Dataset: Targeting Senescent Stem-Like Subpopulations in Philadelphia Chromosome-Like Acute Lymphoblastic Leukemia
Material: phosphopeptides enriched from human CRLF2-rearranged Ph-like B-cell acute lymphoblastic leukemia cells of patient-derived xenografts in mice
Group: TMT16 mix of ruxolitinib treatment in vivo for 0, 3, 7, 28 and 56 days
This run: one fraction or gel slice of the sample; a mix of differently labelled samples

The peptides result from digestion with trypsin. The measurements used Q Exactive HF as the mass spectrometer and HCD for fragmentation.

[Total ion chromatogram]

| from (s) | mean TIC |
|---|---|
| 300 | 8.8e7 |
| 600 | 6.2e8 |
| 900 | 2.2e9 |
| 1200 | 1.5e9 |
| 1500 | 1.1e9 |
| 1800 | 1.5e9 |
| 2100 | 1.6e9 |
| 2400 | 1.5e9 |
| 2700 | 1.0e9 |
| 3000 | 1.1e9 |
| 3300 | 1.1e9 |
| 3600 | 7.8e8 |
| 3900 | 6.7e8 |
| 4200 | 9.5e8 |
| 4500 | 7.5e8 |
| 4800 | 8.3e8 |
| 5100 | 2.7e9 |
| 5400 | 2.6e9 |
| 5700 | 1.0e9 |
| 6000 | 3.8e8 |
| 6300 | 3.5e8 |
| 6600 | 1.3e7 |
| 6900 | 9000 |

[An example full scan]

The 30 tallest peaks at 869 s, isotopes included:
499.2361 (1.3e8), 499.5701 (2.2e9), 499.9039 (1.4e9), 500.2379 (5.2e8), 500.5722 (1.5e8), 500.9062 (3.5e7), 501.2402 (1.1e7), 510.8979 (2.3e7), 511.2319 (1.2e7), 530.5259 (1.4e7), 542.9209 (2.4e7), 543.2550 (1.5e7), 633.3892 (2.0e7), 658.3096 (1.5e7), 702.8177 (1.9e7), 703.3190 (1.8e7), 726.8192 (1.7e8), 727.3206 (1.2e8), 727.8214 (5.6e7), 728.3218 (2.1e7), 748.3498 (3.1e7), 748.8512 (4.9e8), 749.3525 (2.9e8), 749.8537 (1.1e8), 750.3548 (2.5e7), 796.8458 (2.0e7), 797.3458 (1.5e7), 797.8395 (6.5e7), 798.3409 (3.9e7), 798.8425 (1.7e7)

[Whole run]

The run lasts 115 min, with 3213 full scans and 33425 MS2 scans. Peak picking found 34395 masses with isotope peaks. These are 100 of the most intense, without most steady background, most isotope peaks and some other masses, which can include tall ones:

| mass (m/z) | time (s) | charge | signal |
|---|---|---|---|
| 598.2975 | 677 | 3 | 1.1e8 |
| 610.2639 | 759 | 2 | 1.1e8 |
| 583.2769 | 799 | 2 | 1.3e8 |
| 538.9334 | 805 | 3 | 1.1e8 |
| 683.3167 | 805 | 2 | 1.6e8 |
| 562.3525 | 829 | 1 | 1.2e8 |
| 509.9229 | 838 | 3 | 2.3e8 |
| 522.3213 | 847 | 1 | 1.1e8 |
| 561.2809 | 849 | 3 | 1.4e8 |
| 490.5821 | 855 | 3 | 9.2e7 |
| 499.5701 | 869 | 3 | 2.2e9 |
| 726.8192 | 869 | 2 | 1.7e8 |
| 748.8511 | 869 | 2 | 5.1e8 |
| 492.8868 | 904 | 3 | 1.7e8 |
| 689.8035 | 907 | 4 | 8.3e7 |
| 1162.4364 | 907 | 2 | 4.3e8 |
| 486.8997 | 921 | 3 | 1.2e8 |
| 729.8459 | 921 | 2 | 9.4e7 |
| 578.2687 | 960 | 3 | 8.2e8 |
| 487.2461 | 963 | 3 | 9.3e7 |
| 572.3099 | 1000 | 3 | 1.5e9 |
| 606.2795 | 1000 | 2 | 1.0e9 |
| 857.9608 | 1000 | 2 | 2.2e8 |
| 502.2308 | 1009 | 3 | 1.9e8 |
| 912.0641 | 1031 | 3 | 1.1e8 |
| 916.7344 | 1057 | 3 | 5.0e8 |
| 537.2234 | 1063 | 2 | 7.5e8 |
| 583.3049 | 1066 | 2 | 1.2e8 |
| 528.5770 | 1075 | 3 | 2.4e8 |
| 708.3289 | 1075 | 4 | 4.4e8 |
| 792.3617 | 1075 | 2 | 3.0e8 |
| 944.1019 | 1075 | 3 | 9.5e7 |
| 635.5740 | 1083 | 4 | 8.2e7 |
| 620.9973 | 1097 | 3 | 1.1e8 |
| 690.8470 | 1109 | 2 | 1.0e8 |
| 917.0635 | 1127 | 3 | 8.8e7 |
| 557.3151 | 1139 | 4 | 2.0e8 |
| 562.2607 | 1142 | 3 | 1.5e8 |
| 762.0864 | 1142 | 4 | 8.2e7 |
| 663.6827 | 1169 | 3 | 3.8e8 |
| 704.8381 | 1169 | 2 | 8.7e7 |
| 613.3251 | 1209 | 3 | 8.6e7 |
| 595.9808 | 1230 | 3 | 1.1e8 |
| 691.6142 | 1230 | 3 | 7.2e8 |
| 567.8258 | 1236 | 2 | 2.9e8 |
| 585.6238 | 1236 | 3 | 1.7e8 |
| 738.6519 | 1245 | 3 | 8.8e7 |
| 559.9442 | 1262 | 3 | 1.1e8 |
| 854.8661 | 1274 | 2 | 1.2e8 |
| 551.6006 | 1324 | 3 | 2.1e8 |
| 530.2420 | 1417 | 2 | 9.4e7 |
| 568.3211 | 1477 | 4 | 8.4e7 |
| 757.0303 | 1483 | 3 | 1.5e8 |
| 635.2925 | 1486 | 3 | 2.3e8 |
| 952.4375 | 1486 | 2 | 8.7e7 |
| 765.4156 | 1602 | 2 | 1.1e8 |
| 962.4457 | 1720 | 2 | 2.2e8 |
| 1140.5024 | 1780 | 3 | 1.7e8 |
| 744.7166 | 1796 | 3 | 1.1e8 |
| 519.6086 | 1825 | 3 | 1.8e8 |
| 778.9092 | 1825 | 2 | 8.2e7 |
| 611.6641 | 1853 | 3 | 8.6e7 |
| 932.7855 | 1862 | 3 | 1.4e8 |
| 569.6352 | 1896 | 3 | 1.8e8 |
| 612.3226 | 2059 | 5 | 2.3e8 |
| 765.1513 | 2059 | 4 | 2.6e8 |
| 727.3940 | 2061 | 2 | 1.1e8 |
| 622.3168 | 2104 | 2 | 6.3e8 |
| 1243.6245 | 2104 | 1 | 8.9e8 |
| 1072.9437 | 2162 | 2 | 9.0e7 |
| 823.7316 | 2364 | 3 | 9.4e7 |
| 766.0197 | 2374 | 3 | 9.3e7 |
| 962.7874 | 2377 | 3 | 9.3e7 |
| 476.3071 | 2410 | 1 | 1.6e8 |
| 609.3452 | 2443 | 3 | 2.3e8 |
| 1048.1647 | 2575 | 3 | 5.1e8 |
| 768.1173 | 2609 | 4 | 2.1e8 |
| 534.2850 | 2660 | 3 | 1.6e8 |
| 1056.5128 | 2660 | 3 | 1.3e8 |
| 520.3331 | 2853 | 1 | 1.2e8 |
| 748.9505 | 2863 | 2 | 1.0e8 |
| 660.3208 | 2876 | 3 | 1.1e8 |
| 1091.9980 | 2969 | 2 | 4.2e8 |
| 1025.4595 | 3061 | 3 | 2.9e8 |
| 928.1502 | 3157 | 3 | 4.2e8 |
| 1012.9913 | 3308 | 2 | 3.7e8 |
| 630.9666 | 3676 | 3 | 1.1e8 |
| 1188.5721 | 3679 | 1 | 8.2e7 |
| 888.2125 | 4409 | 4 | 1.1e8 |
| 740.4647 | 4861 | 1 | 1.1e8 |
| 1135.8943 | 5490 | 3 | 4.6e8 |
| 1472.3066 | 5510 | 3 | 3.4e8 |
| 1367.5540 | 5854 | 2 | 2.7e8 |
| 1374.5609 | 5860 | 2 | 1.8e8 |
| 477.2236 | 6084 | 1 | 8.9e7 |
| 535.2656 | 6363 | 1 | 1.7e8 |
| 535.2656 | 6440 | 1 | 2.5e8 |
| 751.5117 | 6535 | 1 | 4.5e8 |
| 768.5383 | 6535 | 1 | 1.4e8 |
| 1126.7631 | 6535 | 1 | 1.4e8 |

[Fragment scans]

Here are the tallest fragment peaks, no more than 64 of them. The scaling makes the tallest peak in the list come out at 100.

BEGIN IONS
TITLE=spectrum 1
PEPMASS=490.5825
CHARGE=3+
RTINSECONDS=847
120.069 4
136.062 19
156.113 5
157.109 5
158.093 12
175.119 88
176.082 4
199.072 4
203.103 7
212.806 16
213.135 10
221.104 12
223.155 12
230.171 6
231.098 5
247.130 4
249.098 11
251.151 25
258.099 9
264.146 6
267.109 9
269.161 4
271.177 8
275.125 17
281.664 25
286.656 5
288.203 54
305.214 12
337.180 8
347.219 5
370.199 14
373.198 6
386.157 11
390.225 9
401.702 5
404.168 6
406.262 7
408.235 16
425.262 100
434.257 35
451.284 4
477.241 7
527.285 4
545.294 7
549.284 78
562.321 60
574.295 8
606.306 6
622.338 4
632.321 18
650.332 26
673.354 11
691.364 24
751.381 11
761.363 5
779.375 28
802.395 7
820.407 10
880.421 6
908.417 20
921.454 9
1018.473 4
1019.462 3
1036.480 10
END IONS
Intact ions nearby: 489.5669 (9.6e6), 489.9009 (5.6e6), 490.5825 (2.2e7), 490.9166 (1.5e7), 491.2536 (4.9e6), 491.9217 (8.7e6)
Peptide candidates:
#1 [TMTpro]-EDTEEHHLR, 99%
Peak assignments: 175.119 [y1+], 288.203 [y2+], 425.262 [y3+], 213.135 [y3++], 562.321 [y4+], 281.664 [y4++], 691.364 [y5+], 820.407 [y6+], 921.454 [y7+], 1036.480 [y8+], 434.257 [b1+], 549.284 [b2+], 650.332 [b3+], 779.375 [b4+], 908.417 [b5+], 157.109 [y1-H2O+], 158.093 [y1-NH3+], 271.177 [y2-NH3+], 408.235 [y3-NH3+], 545.294 [y4-NH3+], 673.354 [y5-H2O+], 337.180 [y5-H2O++], 802.395 [y6-H2O+], 401.702 [y6-H2O++], 1018.473 [y8-H2O+], 1019.462 [y8-NH3+], 632.321 [b3-H2O+], 761.363 [b4-H2O+], 406.262 [a1+], 622.338 [a3+], 751.381 [a4+], 880.421 [a5+], 203.103 [int(TE-CO)], 223.155 [int(HL-CO)], 231.098 [int(TE)], 247.130 [int(HH-CO)], 249.098 [int(EH-H2O)], 251.151 [int(HL)], 267.109 [int(EH)], 275.125 [int(HH)], 386.157 [int(EHH-H2O)], 404.168 [int(EHH)], 305.214 [whole tag]

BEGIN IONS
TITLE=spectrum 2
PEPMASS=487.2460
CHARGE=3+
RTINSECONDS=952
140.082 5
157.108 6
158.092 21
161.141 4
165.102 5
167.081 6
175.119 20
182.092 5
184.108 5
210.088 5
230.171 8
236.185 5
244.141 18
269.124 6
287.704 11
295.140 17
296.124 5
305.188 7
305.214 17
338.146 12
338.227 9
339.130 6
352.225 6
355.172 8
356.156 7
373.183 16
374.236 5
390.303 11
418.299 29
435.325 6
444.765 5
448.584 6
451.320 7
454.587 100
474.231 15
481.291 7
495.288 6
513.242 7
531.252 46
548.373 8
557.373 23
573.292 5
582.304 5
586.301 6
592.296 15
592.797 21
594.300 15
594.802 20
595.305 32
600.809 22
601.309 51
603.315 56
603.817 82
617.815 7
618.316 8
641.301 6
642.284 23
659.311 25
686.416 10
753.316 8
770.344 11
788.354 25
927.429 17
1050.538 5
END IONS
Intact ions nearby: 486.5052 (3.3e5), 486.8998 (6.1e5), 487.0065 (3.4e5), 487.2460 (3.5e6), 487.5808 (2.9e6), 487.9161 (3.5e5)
Peptide candidates:
#1 [TMTpro]-LREQGTES[Phospho]R, 99%
Peak assignments: 175.119 [y1+], 418.299 [b1+], 287.704 [b2++], 352.225 [b3++], 444.765 [b5++], 495.288 [b6++], 157.108 [y1-H2O+], 158.092 [y1-NH3+], 244.141 [y2-H3PO4+], 373.183 [y3-H3PO4+], 474.231 [y4-H3PO4+], 531.252 [y5-H3PO4+], 659.311 [y6-H3PO4+], 788.354 [y7-H3PO4+], 557.373 [b2-NH3+], 686.416 [b3-NH3+], 390.303 [a1+], 454.587 [prec-H3PO4+++], 305.214 [whole tag]

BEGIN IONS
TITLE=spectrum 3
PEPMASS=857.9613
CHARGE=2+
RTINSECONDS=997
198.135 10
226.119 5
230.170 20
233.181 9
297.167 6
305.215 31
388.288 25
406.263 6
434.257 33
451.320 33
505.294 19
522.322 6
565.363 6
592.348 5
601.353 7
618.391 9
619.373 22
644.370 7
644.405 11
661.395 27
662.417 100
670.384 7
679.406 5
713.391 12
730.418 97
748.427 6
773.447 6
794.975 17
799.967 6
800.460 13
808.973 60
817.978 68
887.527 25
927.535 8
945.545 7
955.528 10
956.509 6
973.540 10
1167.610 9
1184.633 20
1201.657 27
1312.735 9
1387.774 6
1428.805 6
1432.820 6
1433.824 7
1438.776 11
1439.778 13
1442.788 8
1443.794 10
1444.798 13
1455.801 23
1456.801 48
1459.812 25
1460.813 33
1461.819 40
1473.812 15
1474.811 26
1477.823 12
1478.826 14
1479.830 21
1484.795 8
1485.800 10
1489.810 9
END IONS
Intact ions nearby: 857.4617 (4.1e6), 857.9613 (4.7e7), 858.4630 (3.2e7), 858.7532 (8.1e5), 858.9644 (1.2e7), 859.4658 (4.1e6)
Peptide candidates:
#1 [TMTpro]-EARS[Phospho]PQPNK[TMTpro], 99%
Peak assignments: 451.320 [y1+], 565.363 [y2+], 662.417 [y3+], 887.527 [y5+], 434.257 [b1+], 505.294 [b2+], 661.395 [b3+], 644.405 [y3-H2O+], 773.447 [y4-NH3+], 592.348 [y8-H3PO4++], 644.370 [b3-NH3+], 730.418 [b4-H3PO4+], 955.528 [b6-H3PO4+], 406.263 [a1+], 808.973 [prec-H3PO4++], 305.215 [whole tag]

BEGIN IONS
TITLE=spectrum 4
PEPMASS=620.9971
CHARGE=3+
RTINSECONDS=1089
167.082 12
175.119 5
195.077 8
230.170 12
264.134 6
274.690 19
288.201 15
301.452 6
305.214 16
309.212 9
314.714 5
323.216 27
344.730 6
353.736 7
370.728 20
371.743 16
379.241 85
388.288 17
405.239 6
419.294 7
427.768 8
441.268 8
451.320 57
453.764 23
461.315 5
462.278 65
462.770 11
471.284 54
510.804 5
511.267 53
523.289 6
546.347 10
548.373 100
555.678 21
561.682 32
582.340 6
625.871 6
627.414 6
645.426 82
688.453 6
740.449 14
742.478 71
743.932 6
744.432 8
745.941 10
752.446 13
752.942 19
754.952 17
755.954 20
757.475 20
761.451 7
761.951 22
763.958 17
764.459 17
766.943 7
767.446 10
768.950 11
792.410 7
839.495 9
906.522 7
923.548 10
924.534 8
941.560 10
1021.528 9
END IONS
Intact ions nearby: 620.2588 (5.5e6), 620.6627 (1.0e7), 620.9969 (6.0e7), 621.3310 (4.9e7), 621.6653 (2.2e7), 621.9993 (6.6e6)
Peptide candidates:
#1 [TMTpro]-RRAS[Phospho]PS[Phospho]PPPK[TMTpro], 99%
Peak assignments: 451.320 [y1+], 548.373 [y2+], 274.690 [y2++], 645.426 [y3+], 323.216 [y3++], 742.478 [y4+], 371.743 [y4++], 461.315 [b1+], 309.212 [b2++], 688.453 [b3+], 344.730 [b3++], 627.414 [y3-H2O+], 757.475 [b4-H3PO4+], 379.241 [b4-H3PO4++], 427.768 [b5-H3PO4++], 1021.528 [b6-H3PO4+], 511.267 [b6-H3PO4++], 305.214 [whole tag]

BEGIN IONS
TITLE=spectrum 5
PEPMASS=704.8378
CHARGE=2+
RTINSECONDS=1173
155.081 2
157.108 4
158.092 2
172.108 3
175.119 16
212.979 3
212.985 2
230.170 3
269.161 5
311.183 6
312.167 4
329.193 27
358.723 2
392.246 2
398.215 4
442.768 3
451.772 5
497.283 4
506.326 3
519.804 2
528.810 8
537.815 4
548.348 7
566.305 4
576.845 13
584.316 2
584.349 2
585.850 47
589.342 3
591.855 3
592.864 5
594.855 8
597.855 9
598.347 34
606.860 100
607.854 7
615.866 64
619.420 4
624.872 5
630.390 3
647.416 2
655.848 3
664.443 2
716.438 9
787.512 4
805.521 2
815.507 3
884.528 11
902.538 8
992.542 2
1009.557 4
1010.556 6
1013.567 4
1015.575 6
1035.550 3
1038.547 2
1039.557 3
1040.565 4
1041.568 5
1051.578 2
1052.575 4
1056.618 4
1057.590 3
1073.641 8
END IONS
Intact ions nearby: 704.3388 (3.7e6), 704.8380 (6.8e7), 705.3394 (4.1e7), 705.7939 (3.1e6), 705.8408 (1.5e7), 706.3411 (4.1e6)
Peptide candidates:
#1 [TMTpro]-SRVS[Phospho]VS[Phospho]PGR, 99%
Peak assignments: 175.119 [y1+], 329.193 [y3+], 392.246 [b1+], 548.348 [b2+], 647.416 [b3+], 157.108 [y1-H2O+], 158.092 [y1-NH3+], 311.183 [y3-H2O+], 312.167 [y3-NH3+], 398.215 [y4-H3PO4+], 497.283 [y5-H3PO4+], 630.390 [b3-NH3+], 716.438 [b4-H3PO4+], 358.723 [b4-H3PO4++], 815.507 [b5-H3PO4+], 619.420 [a3+], 655.848 [prec-H3PO4++]

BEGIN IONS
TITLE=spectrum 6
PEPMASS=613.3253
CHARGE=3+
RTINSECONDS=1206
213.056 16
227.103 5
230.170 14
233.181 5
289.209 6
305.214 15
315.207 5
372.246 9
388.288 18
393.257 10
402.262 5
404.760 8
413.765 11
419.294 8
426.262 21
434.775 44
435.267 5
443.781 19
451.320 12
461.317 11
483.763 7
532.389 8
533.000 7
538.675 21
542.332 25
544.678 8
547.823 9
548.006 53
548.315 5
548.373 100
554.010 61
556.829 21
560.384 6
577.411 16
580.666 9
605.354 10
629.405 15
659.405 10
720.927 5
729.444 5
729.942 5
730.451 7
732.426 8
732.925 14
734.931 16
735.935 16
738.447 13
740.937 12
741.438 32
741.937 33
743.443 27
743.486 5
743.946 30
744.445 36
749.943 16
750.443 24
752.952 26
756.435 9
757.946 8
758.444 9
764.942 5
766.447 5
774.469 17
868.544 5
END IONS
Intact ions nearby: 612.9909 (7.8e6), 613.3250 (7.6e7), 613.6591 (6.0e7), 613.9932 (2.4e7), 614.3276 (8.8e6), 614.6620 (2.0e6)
Peptide candidates:
#1 [TMTpro]-RVS[Phospho]RT[Phospho]PEPK[TMTpro], 99%
Peak assignments: 451.320 [y1+], 548.373 [y2+], 774.469 [y4+], 461.317 [b1+], 560.384 [b2+], 659.405 [y3-H2O+], 629.405 [b3-H3PO4+], 315.207 [b3-H3PO4++], 393.257 [b4-H3PO4++], 483.763 [b5-H3PO4++], 532.389 [a2+], 580.666 [prec-H3PO4+++], 305.214 [whole tag]

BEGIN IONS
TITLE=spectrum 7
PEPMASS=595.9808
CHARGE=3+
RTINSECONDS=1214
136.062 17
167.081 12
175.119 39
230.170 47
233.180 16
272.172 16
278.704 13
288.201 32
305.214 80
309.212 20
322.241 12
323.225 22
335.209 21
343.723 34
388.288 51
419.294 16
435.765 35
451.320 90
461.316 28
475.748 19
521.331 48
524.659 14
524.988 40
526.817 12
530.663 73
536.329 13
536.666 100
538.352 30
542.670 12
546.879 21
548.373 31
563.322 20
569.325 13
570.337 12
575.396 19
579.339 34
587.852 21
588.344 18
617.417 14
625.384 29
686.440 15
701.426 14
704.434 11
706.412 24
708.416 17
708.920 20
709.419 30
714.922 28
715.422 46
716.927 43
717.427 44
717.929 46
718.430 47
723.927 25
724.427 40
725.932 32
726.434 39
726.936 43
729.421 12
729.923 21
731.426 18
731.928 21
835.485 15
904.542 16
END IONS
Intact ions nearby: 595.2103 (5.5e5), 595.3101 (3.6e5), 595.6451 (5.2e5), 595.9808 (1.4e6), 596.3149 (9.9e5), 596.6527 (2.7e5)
Peptide candidates:
#1 [TMTpro]-RRS[Phospho]PS[Phospho]LSSK[TMTpro], 95%
Peak assignments: 451.320 [y1+], 538.352 [y2+], 625.384 [y3+], 461.316 [b1+], 617.417 [b2+], 309.212 [b2++], 904.542 [y6-H3PO4+], 686.440 [b3-H3PO4+], 343.723 [b3-H3PO4++], 475.748 [b5-H3PO4++], 563.322 [prec-H3PO4+++], 305.214 [whole tag]

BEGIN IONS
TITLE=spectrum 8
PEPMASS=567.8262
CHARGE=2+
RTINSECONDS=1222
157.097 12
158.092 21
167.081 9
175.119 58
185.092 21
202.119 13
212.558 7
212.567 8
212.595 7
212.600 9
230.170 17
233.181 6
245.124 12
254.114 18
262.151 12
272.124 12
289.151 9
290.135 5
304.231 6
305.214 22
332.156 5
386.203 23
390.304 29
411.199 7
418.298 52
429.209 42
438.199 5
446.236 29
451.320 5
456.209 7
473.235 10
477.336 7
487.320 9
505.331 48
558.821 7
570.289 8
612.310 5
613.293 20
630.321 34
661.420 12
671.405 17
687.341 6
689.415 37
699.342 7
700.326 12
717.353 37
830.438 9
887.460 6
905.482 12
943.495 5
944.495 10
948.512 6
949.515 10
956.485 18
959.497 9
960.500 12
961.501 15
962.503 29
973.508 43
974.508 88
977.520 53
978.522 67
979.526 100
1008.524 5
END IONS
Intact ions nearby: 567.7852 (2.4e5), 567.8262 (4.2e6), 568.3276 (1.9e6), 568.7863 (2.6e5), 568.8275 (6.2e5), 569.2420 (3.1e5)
Peptide candidates:
#1 [TMTpro]-LSPSPSSR, 99%
Peak assignments: 175.119 [y1+], 262.151 [y2+], 446.236 [y4+], 630.321 [y6+], 717.353 [y7+], 418.298 [b1+], 505.331 [b2+], 689.415 [b4+], 158.092 [y1-NH3+], 245.124 [y2-NH3+], 332.156 [y3-NH3+], 429.209 [y4-NH3+], 612.310 [y6-H2O+], 613.293 [y6-NH3+], 699.342 [y7-H2O+], 700.326 [y7-NH3+], 487.320 [b2-H2O+], 671.405 [b4-H2O+], 390.304 [a1+], 477.336 [a2+], 661.420 [a4+], 558.821 [prec-H2O++], 254.114 [int(SPS-H2O)], 272.124 [int(SPS)], 456.209 [int(PSPSS)], 305.214 [whole tag]

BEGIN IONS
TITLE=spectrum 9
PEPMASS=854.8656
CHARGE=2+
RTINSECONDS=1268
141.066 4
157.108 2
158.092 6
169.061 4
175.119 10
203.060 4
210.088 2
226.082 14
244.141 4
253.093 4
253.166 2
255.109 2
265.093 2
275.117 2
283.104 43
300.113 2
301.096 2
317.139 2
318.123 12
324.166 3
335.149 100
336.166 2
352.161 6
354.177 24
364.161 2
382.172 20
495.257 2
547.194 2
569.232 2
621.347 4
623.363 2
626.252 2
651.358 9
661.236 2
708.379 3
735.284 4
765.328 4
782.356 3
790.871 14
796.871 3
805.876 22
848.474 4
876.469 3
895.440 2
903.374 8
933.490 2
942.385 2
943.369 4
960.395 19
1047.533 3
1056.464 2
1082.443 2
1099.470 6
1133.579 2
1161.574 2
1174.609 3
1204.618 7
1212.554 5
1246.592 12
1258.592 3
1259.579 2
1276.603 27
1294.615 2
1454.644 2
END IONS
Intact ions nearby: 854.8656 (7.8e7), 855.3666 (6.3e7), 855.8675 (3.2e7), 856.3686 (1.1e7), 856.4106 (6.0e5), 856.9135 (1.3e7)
Peptide candidates:
#1 [Acetyl]-S[Phospho]GGGVIRGPAGNNDC[Carbamidomethyl]R, 99%
Peak assignments: 175.119 [y1+], 335.149 [y2+], 735.284 [y6+], 903.374 [y8+], 960.395 [y9+], 157.108 [y1-H2O+], 158.092 [y1-NH3+], 317.139 [y2-H2O+], 318.123 [y2-NH3+], 547.194 [y4-NH3+], 661.236 [y5-NH3+], 942.385 [y9-H2O+], 943.369 [y9-NH3+], 1099.470 [y10-NH3+], 1212.554 [y11-NH3+], 169.061 [b2-H3PO4+], 226.082 [b3-H3PO4+], 283.104 [b4-H3PO4+], 382.172 [b5-H3PO4+], 495.257 [b6-H3PO4+], 651.358 [b7-H3PO4+], 708.379 [b8-H3PO4+], 876.469 [b10-H3PO4+], 933.490 [b11-H3PO4+], 1047.533 [b12-H3PO4+], 1161.574 [b13-H3PO4+], 1276.603 [b14-H3PO4+], 805.876 [prec-H3PO4++], 569.232 [int(PAGNND)]

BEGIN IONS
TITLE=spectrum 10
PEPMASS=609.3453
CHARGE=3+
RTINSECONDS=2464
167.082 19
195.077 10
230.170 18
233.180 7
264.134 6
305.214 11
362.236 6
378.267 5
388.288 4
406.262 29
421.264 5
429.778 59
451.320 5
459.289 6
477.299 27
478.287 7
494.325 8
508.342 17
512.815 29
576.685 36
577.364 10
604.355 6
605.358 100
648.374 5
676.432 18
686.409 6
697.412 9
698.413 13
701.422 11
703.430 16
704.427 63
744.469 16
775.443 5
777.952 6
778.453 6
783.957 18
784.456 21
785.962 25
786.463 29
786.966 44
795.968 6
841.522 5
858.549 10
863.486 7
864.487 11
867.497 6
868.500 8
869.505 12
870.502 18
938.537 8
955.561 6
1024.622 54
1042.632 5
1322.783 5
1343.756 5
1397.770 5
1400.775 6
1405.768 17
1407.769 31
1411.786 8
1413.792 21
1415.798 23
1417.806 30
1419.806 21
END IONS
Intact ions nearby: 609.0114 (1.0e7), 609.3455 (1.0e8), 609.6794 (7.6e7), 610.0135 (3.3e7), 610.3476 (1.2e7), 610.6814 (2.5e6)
Peptide candidates:
#1 [TMTpro]-TAQVPS[Phospho]PPRGK[TMTpro], 99%
Peak assignments: 451.320 [y1+], 508.342 [y2+], 858.549 [y5+], 429.778 [y5++], 406.262 [b1+], 477.299 [b2+], 605.358 [b3+], 704.427 [b4+], 744.469 [y4-NH3+], 841.522 [y5-NH3+], 421.264 [y5-NH3++], 1024.622 [y7-H3PO4+], 512.815 [y7-H3PO4++], 1322.783 [y10-H3PO4+], 459.289 [b2-H2O+], 784.456 [b5-NH3+], 870.502 [b6-H3PO4+], 378.267 [a1+], 577.364 [a3+], 676.432 [a4+], 576.685 [prec-H3PO4+++], 305.214 [whole tag]

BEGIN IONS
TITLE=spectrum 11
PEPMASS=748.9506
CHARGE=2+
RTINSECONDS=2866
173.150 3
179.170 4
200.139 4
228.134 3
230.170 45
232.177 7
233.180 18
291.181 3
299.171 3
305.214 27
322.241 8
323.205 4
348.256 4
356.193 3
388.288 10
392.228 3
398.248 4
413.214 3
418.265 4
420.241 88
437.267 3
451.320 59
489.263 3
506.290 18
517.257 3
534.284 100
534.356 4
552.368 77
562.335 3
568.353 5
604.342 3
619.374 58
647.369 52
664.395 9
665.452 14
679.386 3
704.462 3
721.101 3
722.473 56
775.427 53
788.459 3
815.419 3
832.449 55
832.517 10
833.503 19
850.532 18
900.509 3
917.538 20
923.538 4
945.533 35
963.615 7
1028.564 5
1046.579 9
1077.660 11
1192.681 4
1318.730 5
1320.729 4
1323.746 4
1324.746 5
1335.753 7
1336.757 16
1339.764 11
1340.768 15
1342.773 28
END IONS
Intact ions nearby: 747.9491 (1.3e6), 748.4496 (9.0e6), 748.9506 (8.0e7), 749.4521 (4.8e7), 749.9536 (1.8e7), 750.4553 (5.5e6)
Peptide candidates:
#1 [TMTpro]-DNIQGITK[TMTpro], 99%
Peak assignments: 451.320 [y1+], 552.368 [y2+], 665.452 [y3+], 722.473 [y4+], 850.532 [y5+], 963.615 [y6+], 1077.660 [y7+], 420.241 [b1+], 534.284 [b2+], 647.369 [b3+], 775.427 [b4+], 832.449 [b5+], 945.533 [b6+], 1046.579 [b7+], 534.356 [y2-H2O+], 704.462 [y4-H2O+], 832.517 [y5-H2O+], 833.503 [y5-NH3+], 517.257 [b2-NH3+], 815.419 [b5-NH3+], 1028.564 [b7-H2O+], 506.290 [a2+], 619.374 [a3+], 917.538 [a6+], 200.139 [int(NI-CO)], 228.134 [int(NI)], 299.171 [int(IQG)], 356.193 [int(NIQ)], 413.214 [int(NIQG)], 305.214 [whole tag]

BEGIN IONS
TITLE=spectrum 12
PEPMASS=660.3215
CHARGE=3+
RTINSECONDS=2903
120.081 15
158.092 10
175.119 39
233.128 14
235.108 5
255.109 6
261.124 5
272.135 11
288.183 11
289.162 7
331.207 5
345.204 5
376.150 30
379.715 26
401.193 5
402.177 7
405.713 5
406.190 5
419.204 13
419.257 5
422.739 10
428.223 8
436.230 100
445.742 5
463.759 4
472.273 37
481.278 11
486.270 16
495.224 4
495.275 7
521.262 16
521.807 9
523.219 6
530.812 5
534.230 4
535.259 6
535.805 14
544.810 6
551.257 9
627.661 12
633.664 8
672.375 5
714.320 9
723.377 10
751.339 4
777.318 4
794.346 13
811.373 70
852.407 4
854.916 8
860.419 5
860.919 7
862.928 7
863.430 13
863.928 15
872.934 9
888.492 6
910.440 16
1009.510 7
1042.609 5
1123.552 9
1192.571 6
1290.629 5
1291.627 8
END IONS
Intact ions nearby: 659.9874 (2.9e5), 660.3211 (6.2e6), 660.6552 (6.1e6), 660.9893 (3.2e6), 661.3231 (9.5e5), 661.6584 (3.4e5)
Peptide candidates:
#1 [TMTpro]-NRNS[Phospho]NVVPYDFNR, 99%
Peak assignments: 175.119 [y1+], 289.162 [y2+], 436.230 [y3+], 551.257 [y4+], 714.320 [y5+], 811.373 [y6+], 406.190 [y6++], 910.440 [y7+], 1009.510 [y8+], 1123.552 [y9+], 419.257 [b1+], 288.183 [b2++], 345.204 [b3++], 535.259 [b6++], 158.092 [y1-NH3+], 272.135 [y2-NH3+], 419.204 [y3-NH3+], 534.230 [y4-NH3+], 794.346 [y6-NH3+], 1192.571 [y10-H3PO4+], 672.375 [b3-NH3+], 379.715 [b4-H3PO4++], 486.270 [b6-H3PO4++], 535.805 [b7-H3PO4++], 723.377 [b10-H3PO4++], 627.661 [prec-H3PO4+++], 233.128 [int(PY-CO)], 261.124 [int(PY)], 376.150 [int(PYD)], 523.219 [int(PYDF)], 120.081 [imm F]

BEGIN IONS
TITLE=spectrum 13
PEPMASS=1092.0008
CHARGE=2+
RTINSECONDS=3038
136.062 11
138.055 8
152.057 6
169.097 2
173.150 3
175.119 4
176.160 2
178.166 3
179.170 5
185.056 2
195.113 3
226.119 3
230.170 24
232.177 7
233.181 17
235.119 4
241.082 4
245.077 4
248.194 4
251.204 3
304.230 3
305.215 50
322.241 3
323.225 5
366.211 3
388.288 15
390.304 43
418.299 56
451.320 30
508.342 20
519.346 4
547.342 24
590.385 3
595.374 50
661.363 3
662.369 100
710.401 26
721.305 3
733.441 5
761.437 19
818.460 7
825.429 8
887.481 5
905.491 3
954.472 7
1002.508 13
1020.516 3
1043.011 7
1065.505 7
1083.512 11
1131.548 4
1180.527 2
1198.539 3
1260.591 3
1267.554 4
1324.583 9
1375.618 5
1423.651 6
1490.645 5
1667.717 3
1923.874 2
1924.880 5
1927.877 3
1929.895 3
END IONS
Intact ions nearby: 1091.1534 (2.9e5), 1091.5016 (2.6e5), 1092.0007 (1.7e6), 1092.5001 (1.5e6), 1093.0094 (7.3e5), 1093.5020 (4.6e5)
Peptide candidates:
#1 [TMTpro]-IEDVGS[Phospho]DEEDDSGK[TMTpro], 99%
Peak assignments: 451.320 [y1+], 508.342 [y2+], 595.374 [y3+], 710.401 [y4+], 825.429 [y5+], 954.472 [y6+], 1083.512 [y7+], 1198.539 [y8+], 418.299 [b1+], 547.342 [b2+], 662.369 [b3+], 761.437 [b4+], 818.460 [b5+], 1065.505 [y7-H2O+], 1180.527 [y8-H2O+], 1267.554 [y9-H3PO4+], 1324.583 [y10-H3PO4+], 1423.651 [y11-H3PO4+], 1667.717 [y13-H3PO4+], 887.481 [b6-H3PO4+], 1002.508 [b7-H3PO4+], 1131.548 [b8-H3PO4+], 1260.591 [b9-H3PO4+], 1375.618 [b10-H3PO4+], 1490.645 [b11-H3PO4+], 390.304 [a1+], 519.346 [a2+], 733.441 [a4+], 1043.011 [prec-H3PO4++], 245.077 [int(ED)], 305.215 [whole tag]

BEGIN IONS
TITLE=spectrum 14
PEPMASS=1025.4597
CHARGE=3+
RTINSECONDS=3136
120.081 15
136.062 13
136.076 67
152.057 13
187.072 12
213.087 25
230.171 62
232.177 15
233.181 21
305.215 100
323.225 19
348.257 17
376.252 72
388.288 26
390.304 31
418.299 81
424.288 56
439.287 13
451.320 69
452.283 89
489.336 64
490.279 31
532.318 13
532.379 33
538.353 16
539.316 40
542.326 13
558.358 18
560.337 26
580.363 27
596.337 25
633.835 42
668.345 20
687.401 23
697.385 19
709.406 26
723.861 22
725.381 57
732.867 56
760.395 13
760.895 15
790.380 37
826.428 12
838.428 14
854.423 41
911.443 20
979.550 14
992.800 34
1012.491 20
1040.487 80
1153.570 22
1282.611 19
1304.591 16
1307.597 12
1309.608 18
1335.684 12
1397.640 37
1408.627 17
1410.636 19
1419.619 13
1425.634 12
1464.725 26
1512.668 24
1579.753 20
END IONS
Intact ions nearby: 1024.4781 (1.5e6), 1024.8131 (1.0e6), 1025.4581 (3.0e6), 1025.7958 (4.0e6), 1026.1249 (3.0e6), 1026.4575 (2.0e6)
Peptide candidates:
#1 [TMTpro]-FSGEEGEIEDDES[Phospho]GTENREEK[TMTpro], 85%
#2 [TMTpro]-FSGEEGEIEDDESGT[Phospho]ENREEK[TMTpro], 15%
The fragments leave the site open.
Peak assignments for the first candidate: 451.320 [y1+], 580.363 [y2+], 709.406 [y3+], 979.550 [y5+], 490.279 [y5++], 633.835 [y8++], 452.283 [b1+], 539.316 [b2+], 596.337 [b3+], 725.381 [b4+], 854.423 [b5+], 911.443 [b6+], 1040.487 [b7+], 1153.570 [b8+], 1282.611 [b9+], 1397.640 [b10+], 1512.668 [b11+], 1335.684 [y9-H3PO4+], 668.345 [y9-H3PO4++], 1464.725 [y10-H3PO4+], 732.867 [y10-H3PO4++], 1579.753 [y11-H3PO4+], 790.380 [y11-H3PO4++], 424.288 [a1+], 697.385 [a4+], 826.428 [a5+], 1012.491 [a7+], 992.800 [prec-H3PO4+++], 187.072 [int(GE)], 120.081 [imm F], 305.215 [whole tag]

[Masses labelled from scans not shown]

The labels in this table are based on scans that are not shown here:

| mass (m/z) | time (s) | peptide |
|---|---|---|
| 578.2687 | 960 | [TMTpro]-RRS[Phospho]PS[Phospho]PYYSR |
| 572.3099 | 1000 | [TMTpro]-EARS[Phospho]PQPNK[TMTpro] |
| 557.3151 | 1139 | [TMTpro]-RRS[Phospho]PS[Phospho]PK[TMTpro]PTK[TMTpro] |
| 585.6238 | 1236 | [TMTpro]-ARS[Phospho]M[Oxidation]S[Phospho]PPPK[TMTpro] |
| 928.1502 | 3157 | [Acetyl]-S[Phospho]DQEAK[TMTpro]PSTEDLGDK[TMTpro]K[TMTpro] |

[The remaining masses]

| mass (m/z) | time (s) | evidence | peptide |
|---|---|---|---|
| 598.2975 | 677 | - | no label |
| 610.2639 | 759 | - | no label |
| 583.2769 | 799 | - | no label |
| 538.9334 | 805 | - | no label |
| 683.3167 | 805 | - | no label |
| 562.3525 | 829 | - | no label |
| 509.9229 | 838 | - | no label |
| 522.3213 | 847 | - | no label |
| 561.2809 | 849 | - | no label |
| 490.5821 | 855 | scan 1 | [TMTpro]-EDTEEHHLR |
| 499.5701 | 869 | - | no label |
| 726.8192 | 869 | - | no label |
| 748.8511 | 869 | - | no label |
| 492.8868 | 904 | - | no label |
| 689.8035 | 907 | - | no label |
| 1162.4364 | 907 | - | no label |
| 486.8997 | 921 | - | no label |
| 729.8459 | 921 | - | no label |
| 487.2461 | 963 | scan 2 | [TMTpro]-LREQGTES[Phospho]R |
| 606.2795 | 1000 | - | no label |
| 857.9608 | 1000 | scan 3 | [TMTpro]-EARS[Phospho]PQPNK[TMTpro] |
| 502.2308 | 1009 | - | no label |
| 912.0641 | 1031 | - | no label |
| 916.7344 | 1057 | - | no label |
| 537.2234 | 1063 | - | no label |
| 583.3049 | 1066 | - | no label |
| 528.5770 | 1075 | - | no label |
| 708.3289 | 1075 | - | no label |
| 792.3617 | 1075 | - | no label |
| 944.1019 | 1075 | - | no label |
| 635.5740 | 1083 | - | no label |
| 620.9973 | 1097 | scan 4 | [TMTpro]-RRAS[Phospho]PS[Phospho]PPPK[TMTpro] |
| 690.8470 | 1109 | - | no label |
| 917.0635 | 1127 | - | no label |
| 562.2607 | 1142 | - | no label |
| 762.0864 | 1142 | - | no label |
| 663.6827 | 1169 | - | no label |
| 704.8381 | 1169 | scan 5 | [TMTpro]-SRVS[Phospho]VS[Phospho]PGR |
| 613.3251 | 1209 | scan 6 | [TMTpro]-RVS[Phospho]RT[Phospho]PEPK[TMTpro] |
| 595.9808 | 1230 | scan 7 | [TMTpro]-RRS[Phospho]PS[Phospho]LSSK[TMTpro] |
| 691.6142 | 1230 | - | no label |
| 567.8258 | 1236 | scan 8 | [TMTpro]-LSPSPSSR |
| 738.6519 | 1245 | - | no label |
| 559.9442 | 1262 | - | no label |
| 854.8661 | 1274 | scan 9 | [Acetyl]-S[Phospho]GGGVIRGPAGNNDC[Carbamidomethyl]R |
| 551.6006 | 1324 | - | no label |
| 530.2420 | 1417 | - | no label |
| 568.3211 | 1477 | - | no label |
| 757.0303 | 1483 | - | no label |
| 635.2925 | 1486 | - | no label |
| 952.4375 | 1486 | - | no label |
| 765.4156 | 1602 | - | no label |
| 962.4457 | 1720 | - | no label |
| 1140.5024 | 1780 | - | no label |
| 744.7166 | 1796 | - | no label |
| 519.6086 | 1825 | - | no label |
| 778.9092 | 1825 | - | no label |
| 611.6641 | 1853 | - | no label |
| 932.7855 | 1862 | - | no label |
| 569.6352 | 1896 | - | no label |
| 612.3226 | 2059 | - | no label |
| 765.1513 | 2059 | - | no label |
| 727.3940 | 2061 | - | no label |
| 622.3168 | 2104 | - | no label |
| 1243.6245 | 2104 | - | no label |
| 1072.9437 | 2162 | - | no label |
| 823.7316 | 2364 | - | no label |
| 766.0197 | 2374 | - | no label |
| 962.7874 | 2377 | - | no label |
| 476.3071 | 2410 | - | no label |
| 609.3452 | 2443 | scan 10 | [TMTpro]-TAQVPS[Phospho]PPRGK[TMTpro] |
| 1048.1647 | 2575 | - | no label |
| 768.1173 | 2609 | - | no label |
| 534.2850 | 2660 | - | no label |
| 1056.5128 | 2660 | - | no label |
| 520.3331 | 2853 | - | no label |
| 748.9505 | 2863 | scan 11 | [TMTpro]-DNIQGITK[TMTpro] |
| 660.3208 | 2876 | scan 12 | [TMTpro]-NRNS[Phospho]NVVPYDFNR |
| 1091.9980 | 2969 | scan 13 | [TMTpro]-IEDVGS[Phospho]DEEDDSGK[TMTpro] |
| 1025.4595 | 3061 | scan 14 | [TMTpro]-FSGEEGEIEDDES[Phospho]GTENREEK[TMTpro] (site uncertain) |
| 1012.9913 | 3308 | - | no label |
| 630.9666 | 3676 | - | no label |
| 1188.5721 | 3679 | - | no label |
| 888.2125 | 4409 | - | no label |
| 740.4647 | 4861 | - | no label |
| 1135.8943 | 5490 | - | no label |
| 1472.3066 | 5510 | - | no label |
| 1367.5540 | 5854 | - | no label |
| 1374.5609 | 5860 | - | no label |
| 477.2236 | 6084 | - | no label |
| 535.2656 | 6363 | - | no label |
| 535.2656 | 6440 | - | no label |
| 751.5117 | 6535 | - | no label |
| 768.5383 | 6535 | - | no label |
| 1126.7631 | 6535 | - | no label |